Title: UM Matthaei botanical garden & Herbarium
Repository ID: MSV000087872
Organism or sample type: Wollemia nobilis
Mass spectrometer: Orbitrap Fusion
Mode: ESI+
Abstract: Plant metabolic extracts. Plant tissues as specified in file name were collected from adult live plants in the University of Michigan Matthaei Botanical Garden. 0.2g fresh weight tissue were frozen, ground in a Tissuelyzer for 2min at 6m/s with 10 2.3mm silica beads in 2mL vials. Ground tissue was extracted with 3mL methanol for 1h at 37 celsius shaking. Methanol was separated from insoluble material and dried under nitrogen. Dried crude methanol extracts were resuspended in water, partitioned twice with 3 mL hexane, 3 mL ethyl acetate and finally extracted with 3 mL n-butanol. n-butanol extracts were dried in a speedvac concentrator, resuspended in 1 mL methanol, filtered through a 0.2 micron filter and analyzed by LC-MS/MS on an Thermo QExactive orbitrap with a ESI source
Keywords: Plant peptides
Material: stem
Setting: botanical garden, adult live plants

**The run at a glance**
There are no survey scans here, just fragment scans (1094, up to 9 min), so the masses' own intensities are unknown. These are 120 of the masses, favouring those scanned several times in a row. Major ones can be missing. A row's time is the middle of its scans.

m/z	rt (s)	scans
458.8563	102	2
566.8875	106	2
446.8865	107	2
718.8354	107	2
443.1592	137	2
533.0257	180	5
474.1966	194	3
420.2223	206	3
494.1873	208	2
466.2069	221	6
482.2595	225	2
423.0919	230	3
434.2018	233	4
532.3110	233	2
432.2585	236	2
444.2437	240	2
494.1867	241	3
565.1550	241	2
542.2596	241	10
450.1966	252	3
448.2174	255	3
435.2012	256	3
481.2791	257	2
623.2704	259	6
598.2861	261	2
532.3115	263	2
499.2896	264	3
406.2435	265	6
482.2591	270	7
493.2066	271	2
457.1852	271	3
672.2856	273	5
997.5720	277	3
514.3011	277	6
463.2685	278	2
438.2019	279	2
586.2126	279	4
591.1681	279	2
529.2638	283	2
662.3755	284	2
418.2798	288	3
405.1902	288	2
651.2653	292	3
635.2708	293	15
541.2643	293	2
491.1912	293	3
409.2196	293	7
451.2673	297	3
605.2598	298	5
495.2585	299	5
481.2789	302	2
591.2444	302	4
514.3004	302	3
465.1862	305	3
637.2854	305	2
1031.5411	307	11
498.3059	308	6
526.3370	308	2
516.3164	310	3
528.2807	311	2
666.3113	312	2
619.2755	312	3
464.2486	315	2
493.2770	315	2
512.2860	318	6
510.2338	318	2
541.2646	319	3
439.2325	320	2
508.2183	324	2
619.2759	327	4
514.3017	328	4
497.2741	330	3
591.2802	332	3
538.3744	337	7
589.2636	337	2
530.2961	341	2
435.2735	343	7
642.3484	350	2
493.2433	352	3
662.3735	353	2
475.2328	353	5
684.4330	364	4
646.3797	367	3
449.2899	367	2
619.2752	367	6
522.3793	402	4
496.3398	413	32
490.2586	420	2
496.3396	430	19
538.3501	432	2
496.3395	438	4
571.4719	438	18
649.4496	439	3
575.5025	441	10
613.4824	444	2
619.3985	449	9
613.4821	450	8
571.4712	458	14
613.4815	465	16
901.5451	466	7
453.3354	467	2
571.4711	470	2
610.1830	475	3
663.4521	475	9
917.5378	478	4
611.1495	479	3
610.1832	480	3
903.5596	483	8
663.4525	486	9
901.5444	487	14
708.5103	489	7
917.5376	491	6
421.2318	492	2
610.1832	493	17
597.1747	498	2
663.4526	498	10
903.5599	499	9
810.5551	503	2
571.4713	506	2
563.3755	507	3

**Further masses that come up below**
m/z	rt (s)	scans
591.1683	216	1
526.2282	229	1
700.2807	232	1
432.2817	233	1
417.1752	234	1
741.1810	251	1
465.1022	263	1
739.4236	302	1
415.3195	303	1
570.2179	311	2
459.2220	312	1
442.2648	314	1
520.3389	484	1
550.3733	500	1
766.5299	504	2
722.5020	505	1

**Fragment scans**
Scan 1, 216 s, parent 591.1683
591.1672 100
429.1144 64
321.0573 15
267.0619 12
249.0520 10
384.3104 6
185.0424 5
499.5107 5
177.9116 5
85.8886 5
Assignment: Tentatively O=C(OCc1ccccc1)c1c(OC2OC(CO)C(O)C(O)C2O)cccc1OC1OC(CO)C(O)C(O)C1O or a related isomer (C26H32O14, [M+Na]+). (p = 0.51). Class: Organooxygen compounds.
Peaks: 591.1672 C26H32NaO14+ precursor; 429.1144 C20H22NaO9+ (C6H10O5 lost); 321.0573 C13H14NaO8+; 267.0619 C14H12NaO4+; 249.0520 C14H10NaO3+; 185.0424 C6H10NaO5+
Possible structures for C26H32O14 [M+Na]+ (probability): O=C(OCc1ccccc1)c1c(OC2OC(CO)C(O)C(O)C2O)cccc1OC1OC(CO)C(O)C(O)C1O 0.12; O=C(OCc1ccccc1)c1cccc(OC2OC(CO)C(O)C(O)C2O)c1OC1OC(CO)C(O)C(O)C1O 0.11; not listed 0.77

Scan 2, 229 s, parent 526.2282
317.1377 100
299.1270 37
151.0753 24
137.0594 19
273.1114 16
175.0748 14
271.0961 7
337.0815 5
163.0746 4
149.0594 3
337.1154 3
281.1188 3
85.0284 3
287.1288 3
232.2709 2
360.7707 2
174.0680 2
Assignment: Tentatively 4,7'-Epoxy-3'-methoxy-4',5,9,9'-lignanetetrol 9'-glucoside, COc1cc(C2Oc3c(O)cc(CCCO)cc3C2COC2OC(CO)C(O)C(O)C2O)ccc1O or a related isomer (C25H32O11, [M+NH4]+). (p = 0.52). Class: 2-arylbenzofuran flavonoids.
Peaks: 317.1377 C18H21O5+; 299.1270 C18H19O4+; 273.1114 C16H17O4+; 271.0961 C16H15O4+; 175.0748 C11H11O2+; 151.0753 C9H11O2+; 137.0594 C8H9O2+
Possible structures for C25H32O11 [M+NH4]+ (probability): 4,7'-Epoxy-3'-methoxy-4',5,9,9'-lignanetetrol 9'-glucoside, COc1cc(C2Oc3c(O)cc(CCCO)cc3C2COC2OC(CO)C(O)C(O)C2O)ccc1O 0.28; Massonianoside D, COc1cc(C2Oc3c(O)cc(CCCO)cc3C2CO)ccc1OC1OC(CO)C(O)C(O)C1O 0.04; not listed 0.68

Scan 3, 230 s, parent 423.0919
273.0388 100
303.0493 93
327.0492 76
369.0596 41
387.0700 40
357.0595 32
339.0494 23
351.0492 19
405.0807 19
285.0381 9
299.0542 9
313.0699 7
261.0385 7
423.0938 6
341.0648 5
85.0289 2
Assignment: Neutral formula C19H18O11 ([M+H]+); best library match Mangiferin, SMILES O=c1c2cc(O)c(O)cc2oc2cc(O)c(C3OC(CO)C(O)C(O)C3O)c(O)c12. Regioisomers cannot be ruled out by MS2.
Peaks: 423.0938 C19H19O11+ precursor; 405.0807 C19H17O10+ (H2O lost); 387.0700 C19H15O9+ (2 H2O lost); 369.0596 C19H13O8+ (3 H2O lost); 357.0595 C18H13O8+; 351.0492 C19H11O7+; 341.0648 C18H13O7+; 339.0494 C18H11O7+; 327.0492 C17H11O7+; 313.0699 C17H13O6+ (C2H6O5 lost); 303.0493 C15H11O7+ (C4H8O4 lost); 299.0542 C16H11O6+ (C3H8O5 lost); 285.0381 C15H9O6+ (C4H10O5 lost); 273.0388 C14H9O6+ (C5H10O5 lost); 261.0385 C13H9O6+ (C6H10O5 lost); 85.0289 C4H5O2+

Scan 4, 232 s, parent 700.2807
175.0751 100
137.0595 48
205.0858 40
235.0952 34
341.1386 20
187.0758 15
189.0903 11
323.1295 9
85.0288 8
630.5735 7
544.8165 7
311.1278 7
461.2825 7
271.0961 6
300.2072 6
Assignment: Pinoresinol diglucoside, C32H42O16, [M+NH4]+, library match (level 2). SMILES COc1cc(C2OCC3C(c4ccc(OC5OC(CO)C(O)C(O)C5O)c(OC)c4)OCC23)ccc1OC1OC(CO)C(O)C(O)C1O Regioisomers cannot be ruled out by MS2.
Peaks: 341.1386 C20H21O5+; 311.1278 C19H19O4+; 271.0961 C16H15O4+; 235.0952 C13H15O4+; 205.0858 C12H13O3+; 189.0903 C12H13O2+; 187.0758 C12H11O2+; 175.0751 C11H11O2+; 137.0595 C8H9O2+; 85.0288 C4H5O2+

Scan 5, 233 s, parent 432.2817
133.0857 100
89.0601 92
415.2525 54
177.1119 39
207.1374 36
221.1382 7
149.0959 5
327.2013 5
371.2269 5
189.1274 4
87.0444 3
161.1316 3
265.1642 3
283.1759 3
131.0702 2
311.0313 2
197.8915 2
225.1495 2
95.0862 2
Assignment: Likely Nonaethylene glycol, OCCOCCOCCOCCOCCOCCOCCOCCOCCO (C18H38O10, [M+NH4]+). (p = 0.86). Class: Organooxygen compounds.
Peaks: 415.2525 C18H39O10+ (NH3 lost); 371.2269 C16H35O9+ (C2H7NO lost); 327.2013 C14H31O8+ (C4H11NO2 lost); 221.1382 C10H21O5+; 207.1374 C13H19O2+; 177.1119 C8H17O4+; 149.0959 C10H13O+; 133.0857 C6H13O3+; 89.0601 C4H9O2+
Possible structures for C18H38O10 [M+NH4]+ (probability): Nonaethylene glycol, OCCOCCOCCOCCOCCOCCOCCOCCOCCO 0.86; not listed 0.14

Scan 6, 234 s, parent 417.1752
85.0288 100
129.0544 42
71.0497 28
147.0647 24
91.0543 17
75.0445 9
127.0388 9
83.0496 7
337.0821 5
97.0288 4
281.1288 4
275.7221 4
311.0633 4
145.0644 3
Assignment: Tentatively CC1OC(OC2C(OCc3ccccc3)OC(CO)C(O)C2O)C(O)C(O)C1O or a related isomer (C19H28O10, [M+H]+). (p = 0.50).
Peaks: 147.0647 C6H11O4+; 129.0544 C6H9O3+; 127.0388 C6H7O3+; 97.0288 C5H5O2+; 91.0543 C7H7+; 85.0288 C4H5O2+; 83.0496 C5H7O+; 75.0445 C3H7O2+; 71.0497 C4H7O+

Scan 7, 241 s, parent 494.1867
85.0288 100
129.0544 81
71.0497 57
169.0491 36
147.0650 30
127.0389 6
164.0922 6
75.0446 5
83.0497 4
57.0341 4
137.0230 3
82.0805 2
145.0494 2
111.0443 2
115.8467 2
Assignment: Tentatively COc1cc(C(=O)O)ccc1OC1OC(CO)C(O)C(O)C1OC1OC(C)C(O)C(O)C1O or a related isomer (C20H28O13, [M+NH4]+). (p = 0.52). Class: Tannins.
Peaks: 169.0491 C8H9O4+; 164.0922 C6H14NO4+; 147.0650 C6H11O4+; 129.0544 C6H9O3+; 127.0389 C6H7O3+; 85.0288 C4H5O2+; 83.0497 C5H7O+; 75.0446 C3H7O2+; 71.0497 C4H7O+

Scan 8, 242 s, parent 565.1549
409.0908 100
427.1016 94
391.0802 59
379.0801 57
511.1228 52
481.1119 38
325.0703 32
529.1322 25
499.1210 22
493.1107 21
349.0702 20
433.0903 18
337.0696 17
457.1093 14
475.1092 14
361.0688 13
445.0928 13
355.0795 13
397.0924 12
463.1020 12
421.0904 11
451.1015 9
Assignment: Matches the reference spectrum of Isoschaftoside. Formula C26H28O14, ion [M+H]+, structure O=c1cc(-c2ccc(O)cc2)oc2c(C3OC(CO)C(O)C(O)C3O)c(O)c(C3OCC(O)C(O)C3O)c(O)c12. Ambiguous: Schaftoside (O=c1cc(-c2ccc(O)cc2)oc2c(C3OCC(O)C(O)C3O)c(O)c(C3OC(CO)C(O)C(O)C3O)c(O)c12) fits too.
Peaks: 529.1322 C26H25O12+ (2 H2O lost); 511.1228 C26H23O11+ (3 H2O lost); 499.1210 C25H23O11+; 493.1107 C26H21O10+; 481.1119 C25H21O10+; 475.1092 C19H23O14+ (C7H6 lost); 463.1020 C25H19O9+; 451.1015 C24H19O9+; 445.0928 C25H17O8+; 433.0903 C24H17O8+; 427.1016 C22H19O9+ (C4H10O5 lost); 421.0904 C23H17O8+; 397.0924 C21H17O8+ (C5H12O6 lost); 355.0795 C19H15O7+; 337.0696 C19H13O6+; 325.0703 C18H13O6+

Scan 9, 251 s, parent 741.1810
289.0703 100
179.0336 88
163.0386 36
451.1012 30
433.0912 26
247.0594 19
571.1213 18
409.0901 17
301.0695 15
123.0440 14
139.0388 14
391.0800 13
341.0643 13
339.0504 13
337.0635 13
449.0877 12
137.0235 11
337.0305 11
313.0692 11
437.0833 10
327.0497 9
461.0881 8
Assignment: Likely cinchonain IIa, O=C1CC(c2ccc(O)c(O)c2)c2c(cc(O)c3c2OC(c2ccc(O)c(O)c2)C(O)C3c2c(O)cc(O)c3c2OC(c2ccc(O)c(O)c2)C(O)C3)O1 (C39H32O15, [M+H]+). (p = 0.74). Class: Flavonoids.
Peaks: 571.1213 C31H23O11+ (C8H10O4 lost); 461.0881 C25H17O9+; 451.1012 C24H19O9+; 449.0877 C24H17O9+; 433.0912 C24H17O8+; 409.0901 C22H17O8+; 391.0800 C22H15O7+; 341.0643 C18H13O7+; 339.0504 C18H11O7+; 327.0497 C17H11O7+; 313.0692 C17H13O6+; 301.0695 C16H13O6+; 289.0703 C15H13O6+; 247.0594 C13H11O5+; 179.0336 C9H7O4+; 163.0386 C9H7O3+; 139.0388 C7H7O3+; 137.0235 C7H5O3+; 123.0440 C7H7O2+
Possible structures for C39H32O15 [M+H]+ (probability): cinchonain IIa, O=C1CC(c2ccc(O)c(O)c2)c2c(cc(O)c3c2OC(c2ccc(O)c(O)c2)C(O)C3c2c(O)cc(O)c3c2OC(c2ccc(O)c(O)c2)C(O)C3)O1 0.74; not listed 0.26

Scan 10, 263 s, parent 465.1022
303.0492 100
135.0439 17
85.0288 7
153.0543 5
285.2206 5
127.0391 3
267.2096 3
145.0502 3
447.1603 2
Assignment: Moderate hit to Hyperoside, O=c1c(OC2OC(CO)C(O)C(O)C2O)c(-c2ccc(O)c(O)c2)oc2cc(O)cc(O)c12; C21H20O12 as [M+H]+. The formula is firmer than the structure. The isomer Isoquercitroside (O=c1c(OC2OC(C(O)CO)C(O)C2O)c(-c2ccc(O)c(O)c2)oc2cc(O)cc(O)c12) fits about as well.
Peaks: 303.0492 C15H11O7+ (C6H10O5 lost); 145.0502 C6H9O4+; 127.0391 C6H7O3+; 85.0288 C4H5O2+

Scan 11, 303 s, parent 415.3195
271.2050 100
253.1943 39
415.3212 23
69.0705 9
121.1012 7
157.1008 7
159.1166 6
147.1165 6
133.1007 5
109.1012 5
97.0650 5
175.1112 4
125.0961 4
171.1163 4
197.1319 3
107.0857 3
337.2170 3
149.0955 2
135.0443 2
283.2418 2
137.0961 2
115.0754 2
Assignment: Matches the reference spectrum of diosgenin. Formula C27H42O3, ion [M+H]+, structure CC1CCC2(OC1)OC1CC3C4CC=C5CC(O)CCC5(C)C4CCC3(C)C1C2C.
Peaks: 415.3212 C27H43O3+ precursor; 271.2050 C19H27O+ (C8H16O2 lost); 253.1943 C19H25+ (C8H18O3 lost); 197.1319 C15H17+; 175.1112 C12H15O+; 171.1163 C13H15+; 159.1166 C12H15+; 157.1008 C12H13+; 147.1165 C11H15+; 133.1007 C10H13+; 121.1012 C9H13+; 109.1012 C8H13+; 107.0857 C8H11+; 69.0705 C5H9+

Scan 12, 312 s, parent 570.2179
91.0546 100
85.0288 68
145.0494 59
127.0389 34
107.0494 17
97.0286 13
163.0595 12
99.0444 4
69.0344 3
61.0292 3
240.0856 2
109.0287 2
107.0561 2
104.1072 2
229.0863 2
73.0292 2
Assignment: Tentatively O=C(OCc1ccccc1)c1ccccc1OC1OC(COC2OC(CO)C(O)C(O)C2O)C(O)C(O)C1O or a related isomer (C26H32O13, [M+NH4]+). (p = 0.52).
Peaks: 163.0595 C6H11O5+; 145.0494 C6H9O4+; 127.0389 C6H7O3+; 107.0494 C7H7O+; 97.0286 C5H5O2+; 91.0546 C7H7+; 85.0288 C4H5O2+
Possible structures for C26H32O13 [M+NH4]+ (probability): O=C(OCc1ccccc1)c1ccccc1OC1OC(COC2OC(CO)C(O)C(O)C2O)C(O)C(O)C1O 0.18; not listed 0.82

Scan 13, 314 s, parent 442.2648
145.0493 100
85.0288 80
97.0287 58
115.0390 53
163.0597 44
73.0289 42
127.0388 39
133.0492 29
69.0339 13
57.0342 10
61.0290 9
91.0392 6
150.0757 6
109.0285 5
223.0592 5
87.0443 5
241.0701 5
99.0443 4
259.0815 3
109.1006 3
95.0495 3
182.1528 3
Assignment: Level 2: 2-octoxy-6-[[(2S,3R,4S,5R)-3,4,5-trihydroxyoxan-2-yl]oxymethyl]oxane-3,4,5-triol | C19H36O10 | [M+NH4]+ | OC1C(O)COC(OCC2OC(OCCCCCCCC)C(O)C(O)C2O)C1O Isomers are not excluded. Compound class: Lipids and lipid-like molecules > Fatty Acyls.
Peaks: 241.0701 C11H13O6+; 223.0592 C11H11O5+; 163.0597 C6H11O5+; 150.0757 C5H12NO4+; 145.0493 C6H9O4+; 133.0492 C5H9O4+; 127.0388 C6H7O3+; 115.0390 C5H7O3+; 109.0285 C6H5O2+; 99.0443 C5H7O2+; 97.0287 C5H5O2+; 91.0392 C3H7O3+; 87.0443 C4H7O2+; 85.0288 C4H5O2+; 73.0289 C3H5O2+; 69.0339 C4H5O+; 61.0290 C2H5O2+; 57.0342 C3H5O+

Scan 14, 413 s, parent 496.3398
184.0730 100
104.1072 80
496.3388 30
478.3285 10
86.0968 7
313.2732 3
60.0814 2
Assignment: Lipid: LPC 16:0 (C24H50NO7P, [M+H]+).
Peaks: 496.3388 C24H51NO7P+ precursor; 478.3285 C24H49NO6P+ (H2O lost); 184.0730 C5H15NO4P+; 104.1072 C5H14NO+; 86.0968 C5H12N+

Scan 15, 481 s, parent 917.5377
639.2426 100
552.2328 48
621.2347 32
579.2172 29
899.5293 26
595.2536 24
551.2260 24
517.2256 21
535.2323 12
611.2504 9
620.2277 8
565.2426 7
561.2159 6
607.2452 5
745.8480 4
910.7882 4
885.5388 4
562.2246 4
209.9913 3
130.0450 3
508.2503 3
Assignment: Tentatively CCCCOCCOCC(O)COc1ccc(C(C)(C)c2ccc(OCC3CO3)cc2)cc1 (C27H38O6, [2M+H]+). (p = 0.65). Class: Benzene and substituted derivatives. Another ion of the same compound would help confirm this.
Peaks: 899.5293 C54H75O11+ (H2O lost); 639.2426 C34H39O12+; 621.2347 C34H37O11+; 611.2504 C33H39O11+; 595.2536 C33H39O10+; 565.2426 C32H37O9+; 552.2328 C31H36O9+•; 551.2260 C31H35O9+; 535.2323 C31H35O8+; 517.2256 C24H37O12+

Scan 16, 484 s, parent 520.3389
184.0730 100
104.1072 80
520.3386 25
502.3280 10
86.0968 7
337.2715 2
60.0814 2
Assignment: Lipid: LPC 18:2 (C26H50NO7P, [M+H]+). Double-bond position and branching are not determined.
Peaks: 520.3386 C26H51NO7P+ precursor; 502.3280 C26H49NO6P+ (H2O lost); 184.0730 C5H15NO4P+; 104.1072 C5H14NO+; 86.0968 C5H12N+

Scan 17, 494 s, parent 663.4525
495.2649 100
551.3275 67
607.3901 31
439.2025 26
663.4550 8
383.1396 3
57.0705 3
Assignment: [M+H]+ of Tris(2,4-di-tert-butylphenyl)phosphate (C42H63O4P); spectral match. CC(C)(C)c1ccc(OP(=O)(Oc2ccc(C(C)(C)C)cc2C(C)(C)C)Oc2ccc(C(C)(C)C)cc2C(C)(C)C)c(C(C)(C)C)c1.
Peaks: 663.4550 C42H64O4P+ precursor; 607.3901 C38H56O4P+ (C4H8 lost); 551.3275 C34H48O4P+ (C8H16 lost); 495.2649 C30H40O4P+ (C12H24 lost); 439.2025 C26H32O4P+; 383.1396 C22H24O4P+

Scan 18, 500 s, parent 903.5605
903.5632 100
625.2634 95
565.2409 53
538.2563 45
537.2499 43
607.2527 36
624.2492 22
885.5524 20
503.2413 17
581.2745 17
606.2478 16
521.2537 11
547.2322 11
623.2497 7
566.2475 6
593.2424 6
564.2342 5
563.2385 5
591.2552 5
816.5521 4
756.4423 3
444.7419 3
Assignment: Tentatively C=Cc1c(C)c2cc3nc(c4c5nc(cc6[nH]c(cc1[nH]2)c(C)c6CC)C(C)=C5C(=O)OC4(O)C(=O)OC)C(CCC(=O)OCC=C(C)CCCC(C)CCCC(C)CCCC(C)C)C3C or a related isomer (C55H74N4O7, [M+H]+). (p = 0.62). Class: Tetrapyrroles and derivatives.
Peaks: 903.5632 C55H75N4O7+ precursor; 885.5524 C55H73N4O6+ (H2O lost); 625.2634 C35H37N4O7+; 623.2497 C35H35N4O7+; 607.2527 C35H35N4O6+; 606.2478 C37H36NO7+; 581.2745 C34H37N4O5+; 547.2322 C33H31N4O4+; 537.2499 C32H33N4O4+

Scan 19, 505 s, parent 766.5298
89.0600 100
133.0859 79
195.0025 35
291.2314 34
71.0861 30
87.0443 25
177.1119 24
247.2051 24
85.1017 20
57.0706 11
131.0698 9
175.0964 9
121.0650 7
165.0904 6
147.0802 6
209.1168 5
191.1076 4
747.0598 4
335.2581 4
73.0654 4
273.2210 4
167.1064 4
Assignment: Tentatively CCCCCCCCCc1ccc(OCCOCCOCCOCCOCCOCCOCCOCCOCCOCCOCCOCCO)cc1 or a related isomer (C39H72O13, [M+NH4]+). (p = 0.53). Class: Phenol ethers.
Peaks: 335.2581 C21H35O3+; 291.2314 C19H31O2+; 273.2210 C19H29O+; 247.2051 C17H27O+; 209.1168 C12H17O3+; 177.1119 C8H17O4+; 175.0964 C8H15O4+; 167.1064 C10H15O2+; 165.0904 C10H13O2+; 147.0802 C10H11O+; 133.0859 C6H13O3+; 131.0698 C6H11O3+; 121.0650 C8H9O+; 89.0600 C4H9O2+; 87.0443 C4H7O2+; 85.1017 C6H13+; 73.0654 C4H9O+; 71.0861 C5H11+; 57.0706 C4H9+
Possible structures for C39H72O13 [M+NH4]+ (probability): CCCCCCCCCc1ccc(OCCOCCOCCOCCOCCOCCOCCOCCOCCOCCOCCOCCO)cc1 0.34; CCCCCCC(C)(C)c1ccc(OCCOCCOCCOCCOCCOCCOCCOCCOCCOCCOCCOCCO)cc1 0.10; CCC(C)CCC(CC)c1ccc(OCCOCCOCCOCCOCCOCCOCCOCCOCCOCCOCCOCCO)cc1 0.06; CCCCC(CCCC)c1ccc(OCCOCCOCCOCCOCCOCCOCCOCCOCCOCCOCCOCCO)cc1 0.03; not listed 0.47

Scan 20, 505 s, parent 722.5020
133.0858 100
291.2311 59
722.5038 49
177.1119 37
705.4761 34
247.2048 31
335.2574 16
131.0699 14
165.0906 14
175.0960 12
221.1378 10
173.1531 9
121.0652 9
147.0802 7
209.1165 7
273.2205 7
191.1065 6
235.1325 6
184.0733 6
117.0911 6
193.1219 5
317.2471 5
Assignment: Tentatively CCCCCCCCCc1ccc(OCCOCCOCCOCCOCCOCCOCCOCCOCCOCCOCCO)cc1 or a related isomer (C37H68O12, [M+NH4]+). (p = 0.52). Class: Phenol ethers.
Peaks: 722.5038 C37H72NO12+ precursor; 705.4761 C37H69O12+ (NH3 lost); 335.2574 C21H35O3+; 317.2471 C21H33O2+; 291.2311 C19H31O2+; 273.2205 C19H29O+; 247.2048 C17H27O+; 235.1325 C14H19O3+; 221.1378 C10H21O5+; 209.1165 C12H17O3+; 193.1219 C12H17O2+; 191.1065 C12H15O2+; 177.1119 C8H17O4+; 175.0960 C8H15O4+; 173.1531 C10H21O2+; 165.0906 C10H13O2+; 147.0802 C10H11O+; 133.0858 C6H13O3+; 131.0699 C6H11O3+; 121.0652 C8H9O+; 117.0911 C6H13O2+
Possible structures for C37H68O12 [M+NH4]+ (probability): CCCCCCCCCc1ccc(OCCOCCOCCOCCOCCOCCOCCOCCOCCOCCOCCO)cc1 0.39; CCCCCCC(C)(C)c1ccc(OCCOCCOCCOCCOCCOCCOCCOCCOCCOCCOCCO)cc1 0.05; CCC(C)CCC(CC)c1ccc(OCCOCCOCCOCCOCCOCCOCCOCCOCCOCCOCCO)cc1 0.05; CCCCCC(C)(CC)c1ccc(OCCOCCOCCOCCOCCOCCOCCOCCOCCOCCOCCO)cc1 0.04; not listed 0.47

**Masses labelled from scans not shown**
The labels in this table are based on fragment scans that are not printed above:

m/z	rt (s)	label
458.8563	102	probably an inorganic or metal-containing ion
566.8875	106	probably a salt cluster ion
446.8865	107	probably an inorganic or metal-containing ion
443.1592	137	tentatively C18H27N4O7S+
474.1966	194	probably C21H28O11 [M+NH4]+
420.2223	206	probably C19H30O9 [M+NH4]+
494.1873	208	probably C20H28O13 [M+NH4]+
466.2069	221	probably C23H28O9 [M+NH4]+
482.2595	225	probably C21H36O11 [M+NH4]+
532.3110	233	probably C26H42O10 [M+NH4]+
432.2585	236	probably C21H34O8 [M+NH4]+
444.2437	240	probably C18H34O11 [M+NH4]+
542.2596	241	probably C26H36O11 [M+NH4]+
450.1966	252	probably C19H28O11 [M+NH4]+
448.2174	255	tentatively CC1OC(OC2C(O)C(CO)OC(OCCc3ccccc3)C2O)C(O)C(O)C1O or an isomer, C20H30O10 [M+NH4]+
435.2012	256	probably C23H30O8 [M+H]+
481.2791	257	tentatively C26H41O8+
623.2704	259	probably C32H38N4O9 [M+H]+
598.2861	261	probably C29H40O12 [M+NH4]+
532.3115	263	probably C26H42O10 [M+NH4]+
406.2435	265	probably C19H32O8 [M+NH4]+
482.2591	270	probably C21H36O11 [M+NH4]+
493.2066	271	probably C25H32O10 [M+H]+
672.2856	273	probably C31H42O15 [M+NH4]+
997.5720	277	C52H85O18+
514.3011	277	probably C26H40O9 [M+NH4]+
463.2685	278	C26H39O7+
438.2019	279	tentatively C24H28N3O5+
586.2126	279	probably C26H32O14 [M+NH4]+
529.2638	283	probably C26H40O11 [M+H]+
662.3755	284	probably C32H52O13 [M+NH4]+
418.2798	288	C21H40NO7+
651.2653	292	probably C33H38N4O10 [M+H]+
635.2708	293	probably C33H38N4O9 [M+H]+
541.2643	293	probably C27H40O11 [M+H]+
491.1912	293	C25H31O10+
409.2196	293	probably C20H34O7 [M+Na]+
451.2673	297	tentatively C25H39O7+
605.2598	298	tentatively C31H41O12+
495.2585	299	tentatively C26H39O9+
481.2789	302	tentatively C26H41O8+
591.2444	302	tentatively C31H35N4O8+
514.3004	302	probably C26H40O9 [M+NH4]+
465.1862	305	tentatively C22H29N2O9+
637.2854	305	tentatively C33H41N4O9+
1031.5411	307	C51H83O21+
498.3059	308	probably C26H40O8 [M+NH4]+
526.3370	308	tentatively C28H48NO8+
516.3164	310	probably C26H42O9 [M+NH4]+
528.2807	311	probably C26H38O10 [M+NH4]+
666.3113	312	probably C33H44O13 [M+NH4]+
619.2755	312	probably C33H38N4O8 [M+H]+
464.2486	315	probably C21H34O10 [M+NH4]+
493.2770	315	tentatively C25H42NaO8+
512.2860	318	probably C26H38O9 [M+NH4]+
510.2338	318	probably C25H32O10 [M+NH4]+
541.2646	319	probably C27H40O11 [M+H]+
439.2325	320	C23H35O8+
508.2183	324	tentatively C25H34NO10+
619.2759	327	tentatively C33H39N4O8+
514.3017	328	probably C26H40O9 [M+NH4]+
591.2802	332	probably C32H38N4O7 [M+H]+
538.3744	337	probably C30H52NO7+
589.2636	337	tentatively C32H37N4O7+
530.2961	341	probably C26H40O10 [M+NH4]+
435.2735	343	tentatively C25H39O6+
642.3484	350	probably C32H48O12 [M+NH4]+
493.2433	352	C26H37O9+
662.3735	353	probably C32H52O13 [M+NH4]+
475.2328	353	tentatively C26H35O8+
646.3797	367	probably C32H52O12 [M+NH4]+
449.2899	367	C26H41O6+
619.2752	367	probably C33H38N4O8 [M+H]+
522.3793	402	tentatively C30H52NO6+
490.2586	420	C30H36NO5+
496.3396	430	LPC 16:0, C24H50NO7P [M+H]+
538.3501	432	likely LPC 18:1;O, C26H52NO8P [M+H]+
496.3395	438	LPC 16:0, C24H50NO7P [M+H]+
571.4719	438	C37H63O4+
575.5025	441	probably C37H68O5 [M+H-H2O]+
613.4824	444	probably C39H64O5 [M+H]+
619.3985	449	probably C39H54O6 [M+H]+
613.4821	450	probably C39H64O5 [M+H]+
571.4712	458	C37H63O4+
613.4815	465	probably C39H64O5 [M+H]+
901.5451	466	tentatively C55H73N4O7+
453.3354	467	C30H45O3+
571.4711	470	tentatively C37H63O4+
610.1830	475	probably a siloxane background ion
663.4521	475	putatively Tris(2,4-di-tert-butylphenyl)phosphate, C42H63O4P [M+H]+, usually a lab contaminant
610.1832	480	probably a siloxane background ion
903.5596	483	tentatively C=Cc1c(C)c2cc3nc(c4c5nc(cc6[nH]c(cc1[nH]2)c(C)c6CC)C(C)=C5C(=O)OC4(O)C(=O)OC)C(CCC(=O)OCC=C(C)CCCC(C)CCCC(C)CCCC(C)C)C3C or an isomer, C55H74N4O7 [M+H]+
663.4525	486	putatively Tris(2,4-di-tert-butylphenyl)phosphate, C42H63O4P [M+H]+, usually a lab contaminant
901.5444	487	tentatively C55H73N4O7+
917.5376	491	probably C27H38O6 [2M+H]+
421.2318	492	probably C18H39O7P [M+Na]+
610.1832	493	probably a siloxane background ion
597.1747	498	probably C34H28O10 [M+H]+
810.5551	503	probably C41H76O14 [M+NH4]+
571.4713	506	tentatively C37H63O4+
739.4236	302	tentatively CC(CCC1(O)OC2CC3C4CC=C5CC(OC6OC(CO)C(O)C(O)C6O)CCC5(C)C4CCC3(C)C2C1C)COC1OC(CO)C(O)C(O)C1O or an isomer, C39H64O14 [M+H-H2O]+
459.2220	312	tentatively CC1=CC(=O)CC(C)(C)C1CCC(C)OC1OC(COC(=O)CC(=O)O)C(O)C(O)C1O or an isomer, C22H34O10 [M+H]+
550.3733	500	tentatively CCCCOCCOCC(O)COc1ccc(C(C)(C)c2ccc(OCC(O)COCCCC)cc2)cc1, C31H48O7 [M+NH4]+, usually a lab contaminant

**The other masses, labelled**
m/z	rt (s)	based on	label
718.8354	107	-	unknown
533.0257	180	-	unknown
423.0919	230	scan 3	putatively Mangiferin, C19H18O11 [M+H]+
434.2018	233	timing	probably [M+NH4]+ of the molecule that gives 417.1752 (C19H28O10)
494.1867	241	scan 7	tentatively COc1cc(C(=O)O)ccc1OC1OC(CO)C(O)C(O)C1OC1OC(C)C(O)C(O)C1O or an isomer, C20H28O13 [M+NH4]+
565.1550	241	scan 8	putatively Isoschaftoside or an isomer, C26H28O14 [M+H]+
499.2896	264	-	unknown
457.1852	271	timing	probably [M+H-2H2O]+ of the molecule that gives 493.2066 (C25H32O10)
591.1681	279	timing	probably [M+Na]+ of the molecule that gives 586.2126 (C26H32O14)
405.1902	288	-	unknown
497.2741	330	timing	probably [M+H]+ of the molecule that gives 514.3017 (C26H40O9)
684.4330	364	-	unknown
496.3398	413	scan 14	LPC 16:0, C24H50NO7P [M+H]+
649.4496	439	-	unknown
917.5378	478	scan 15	tentatively CCCCOCCOCC(O)COc1ccc(C(C)(C)c2ccc(OCC3CO3)cc2)cc1, C27H38O6 [2M+H]+, usually a lab contaminant
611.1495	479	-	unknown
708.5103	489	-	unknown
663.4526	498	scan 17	putatively Tris(2,4-di-tert-butylphenyl)phosphate, C42H63O4P [M+H]+, usually a lab contaminant
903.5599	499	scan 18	tentatively C=Cc1c(C)c2cc3nc(c4c5nc(cc6[nH]c(cc1[nH]2)c(C)c6CC)C(C)=C5C(=O)OC4(O)C(=O)OC)C(CCC(=O)OCC=C(C)CCCC(C)CCCC(C)CCCC(C)C)C3C or an isomer, C55H74N4O7 [M+H]+
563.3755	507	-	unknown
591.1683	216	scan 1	tentatively O=C(OCc1ccccc1)c1c(OC2OC(CO)C(O)C(O)C2O)cccc1OC1OC(CO)C(O)C(O)C1O or an isomer, C26H32O14 [M+Na]+
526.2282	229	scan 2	tentatively 4,7'-Epoxy-3'-methoxy-4',5,9,9'-lignanetetrol 9'-glucoside or an isomer, C25H32O11 [M+NH4]+
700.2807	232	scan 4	putatively Pinoresinol diglucoside or an isomer, C32H42O16 [M+NH4]+
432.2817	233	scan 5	likely Nonaethylene glycol, C18H38O10 [M+NH4]+, usually a lab contaminant
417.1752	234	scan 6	tentatively CC1OC(OC2C(OCc3ccccc3)OC(CO)C(O)C2O)C(O)C(O)C1O or an isomer, C19H28O10 [M+H]+
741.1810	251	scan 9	likely cinchonain IIa, C39H32O15 [M+H]+
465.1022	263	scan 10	tentatively Hyperoside or an isomer, C21H20O12 [M+H]+
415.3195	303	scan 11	putatively diosgenin, C27H42O3 [M+H]+
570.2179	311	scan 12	tentatively O=C(OCc1ccccc1)c1ccccc1OC1OC(COC2OC(CO)C(O)C(O)C2O)C(O)C(O)C1O or an isomer, C26H32O13 [M+NH4]+
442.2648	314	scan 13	putatively 2-octoxy-6-[[(2S,3R,4S,5R)-3,4,5-trihydroxyoxan-2-yl]oxymethyl]oxane-3,4,5-triol or an isomer, C19H36O10 [M+NH4]+
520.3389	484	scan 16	LPC 18:2, C26H50NO7P [M+H]+
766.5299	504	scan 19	tentatively CCCCCCCCCc1ccc(OCCOCCOCCOCCOCCOCCOCCOCCOCCOCCOCCOCCO)cc1 or an isomer, C39H72O13 [M+NH4]+, usually a lab contaminant
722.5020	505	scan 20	tentatively CCCCCCCCCc1ccc(OCCOCCOCCOCCOCCOCCOCCOCCOCCOCCOCCO)cc1 or an isomer, C37H68O12 [M+NH4]+, usually a lab contaminant

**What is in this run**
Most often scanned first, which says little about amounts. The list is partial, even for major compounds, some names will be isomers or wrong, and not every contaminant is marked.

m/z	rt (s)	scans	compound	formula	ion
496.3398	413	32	LPC 16:0	C24H50NO7P	[M+H]+
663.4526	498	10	putatively Tris(2,4-di-tert-butylphenyl)phosphate, usually a lab contaminant	C42H63O4P	[M+H]+
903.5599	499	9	tentatively C=Cc1c(C)c2cc3nc(c4c5nc(cc6[nH]c(cc1[nH]2)c(C)c6CC)C(C)=C5C(=O)OC4(O)C(=O)OC)C(CCC(=O)OCC=C(C)CCCC(C)CCCC(C)CCCC(C)C)C3C or an isomer	C55H74N4O7	[M+H]+
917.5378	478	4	tentatively CCCCOCCOCC(O)COc1ccc(C(C)(C)c2ccc(OCC3CO3)cc2)cc1, usually a lab contaminant	C27H38O6	[2M+H]+
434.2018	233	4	tentatively CC1OC(OC2C(OCc3ccccc3)OC(CO)C(O)C2O)C(O)C(O)C1O or an isomer	C19H28O10	probably [M+NH4]+
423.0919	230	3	putatively Mangiferin	C19H18O11	[M+H]+
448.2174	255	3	tentatively CC1OC(OC2C(O)C(CO)OC(OCCc3ccccc3)C2O)C(O)C(O)C1O or an isomer	C20H30O10	[M+NH4]+
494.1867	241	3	tentatively COc1cc(C(=O)O)ccc1OC1OC(CO)C(O)C(O)C1OC1OC(C)C(O)C(O)C1O or an isomer	C20H28O13	[M+NH4]+
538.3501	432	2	likely LPC 18:1;O	C26H52NO8P	[M+H]+
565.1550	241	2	putatively Isoschaftoside or an isomer	C26H28O14	[M+H]+
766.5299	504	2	tentatively CCCCCCCCCc1ccc(OCCOCCOCCOCCOCCOCCOCCOCCOCCOCCOCCOCCO)cc1 or an isomer, usually a lab contaminant	C39H72O13	[M+NH4]+
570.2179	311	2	tentatively O=C(OCc1ccccc1)c1ccccc1OC1OC(COC2OC(CO)C(O)C(O)C2O)C(O)C(O)C1O or an isomer	C26H32O13	[M+NH4]+
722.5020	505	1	tentatively CCCCCCCCCc1ccc(OCCOCCOCCOCCOCCOCCOCCOCCOCCOCCOCCO)cc1 or an isomer, usually a lab contaminant	C37H68O12	[M+NH4]+
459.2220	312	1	tentatively CC1=CC(=O)CC(C)(C)C1CCC(C)OC1OC(COC(=O)CC(=O)O)C(O)C(O)C1O or an isomer	C22H34O10	[M+H]+
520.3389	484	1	LPC 18:2	C26H50NO7P	[M+H]+
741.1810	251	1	likely cinchonain IIa	C39H32O15	[M+H]+
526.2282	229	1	tentatively 4,7'-Epoxy-3'-methoxy-4',5,9,9'-lignanetetrol 9'-glucoside or an isomer	C25H32O11	[M+NH4]+
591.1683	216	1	tentatively O=C(OCc1ccccc1)c1c(OC2OC(CO)C(O)C(O)C2O)cccc1OC1OC(CO)C(O)C(O)C1O or an isomer	C26H32O14	[M+Na]+
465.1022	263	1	tentatively Hyperoside or an isomer	C21H20O12	[M+H]+
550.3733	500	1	tentatively CCCCOCCOCC(O)COc1ccc(C(C)(C)c2ccc(OCC(O)COCCCC)cc2)cc1, usually a lab contaminant	C31H48O7	[M+NH4]+
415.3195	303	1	putatively diosgenin	C27H42O3	[M+H]+
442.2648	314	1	putatively 2-octoxy-6-[[(2S,3R,4S,5R)-3,4,5-trihydroxyoxan-2-yl]oxymethyl]oxane-3,4,5-triol or an isomer	C19H36O10	[M+NH4]+
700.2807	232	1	putatively Pinoresinol diglucoside or an isomer	C32H42O16	[M+NH4]+
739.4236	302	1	tentatively CC(CCC1(O)OC2CC3C4CC=C5CC(OC6OC(CO)C(O)C(O)C6O)CCC5(C)C4CCC3(C)C2C1C)COC1OC(CO)C(O)C(O)C1O or an isomer	C39H64O14	[M+H-H2O]+
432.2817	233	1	likely Nonaethylene glycol, usually a lab contaminant	C18H38O10	[M+NH4]+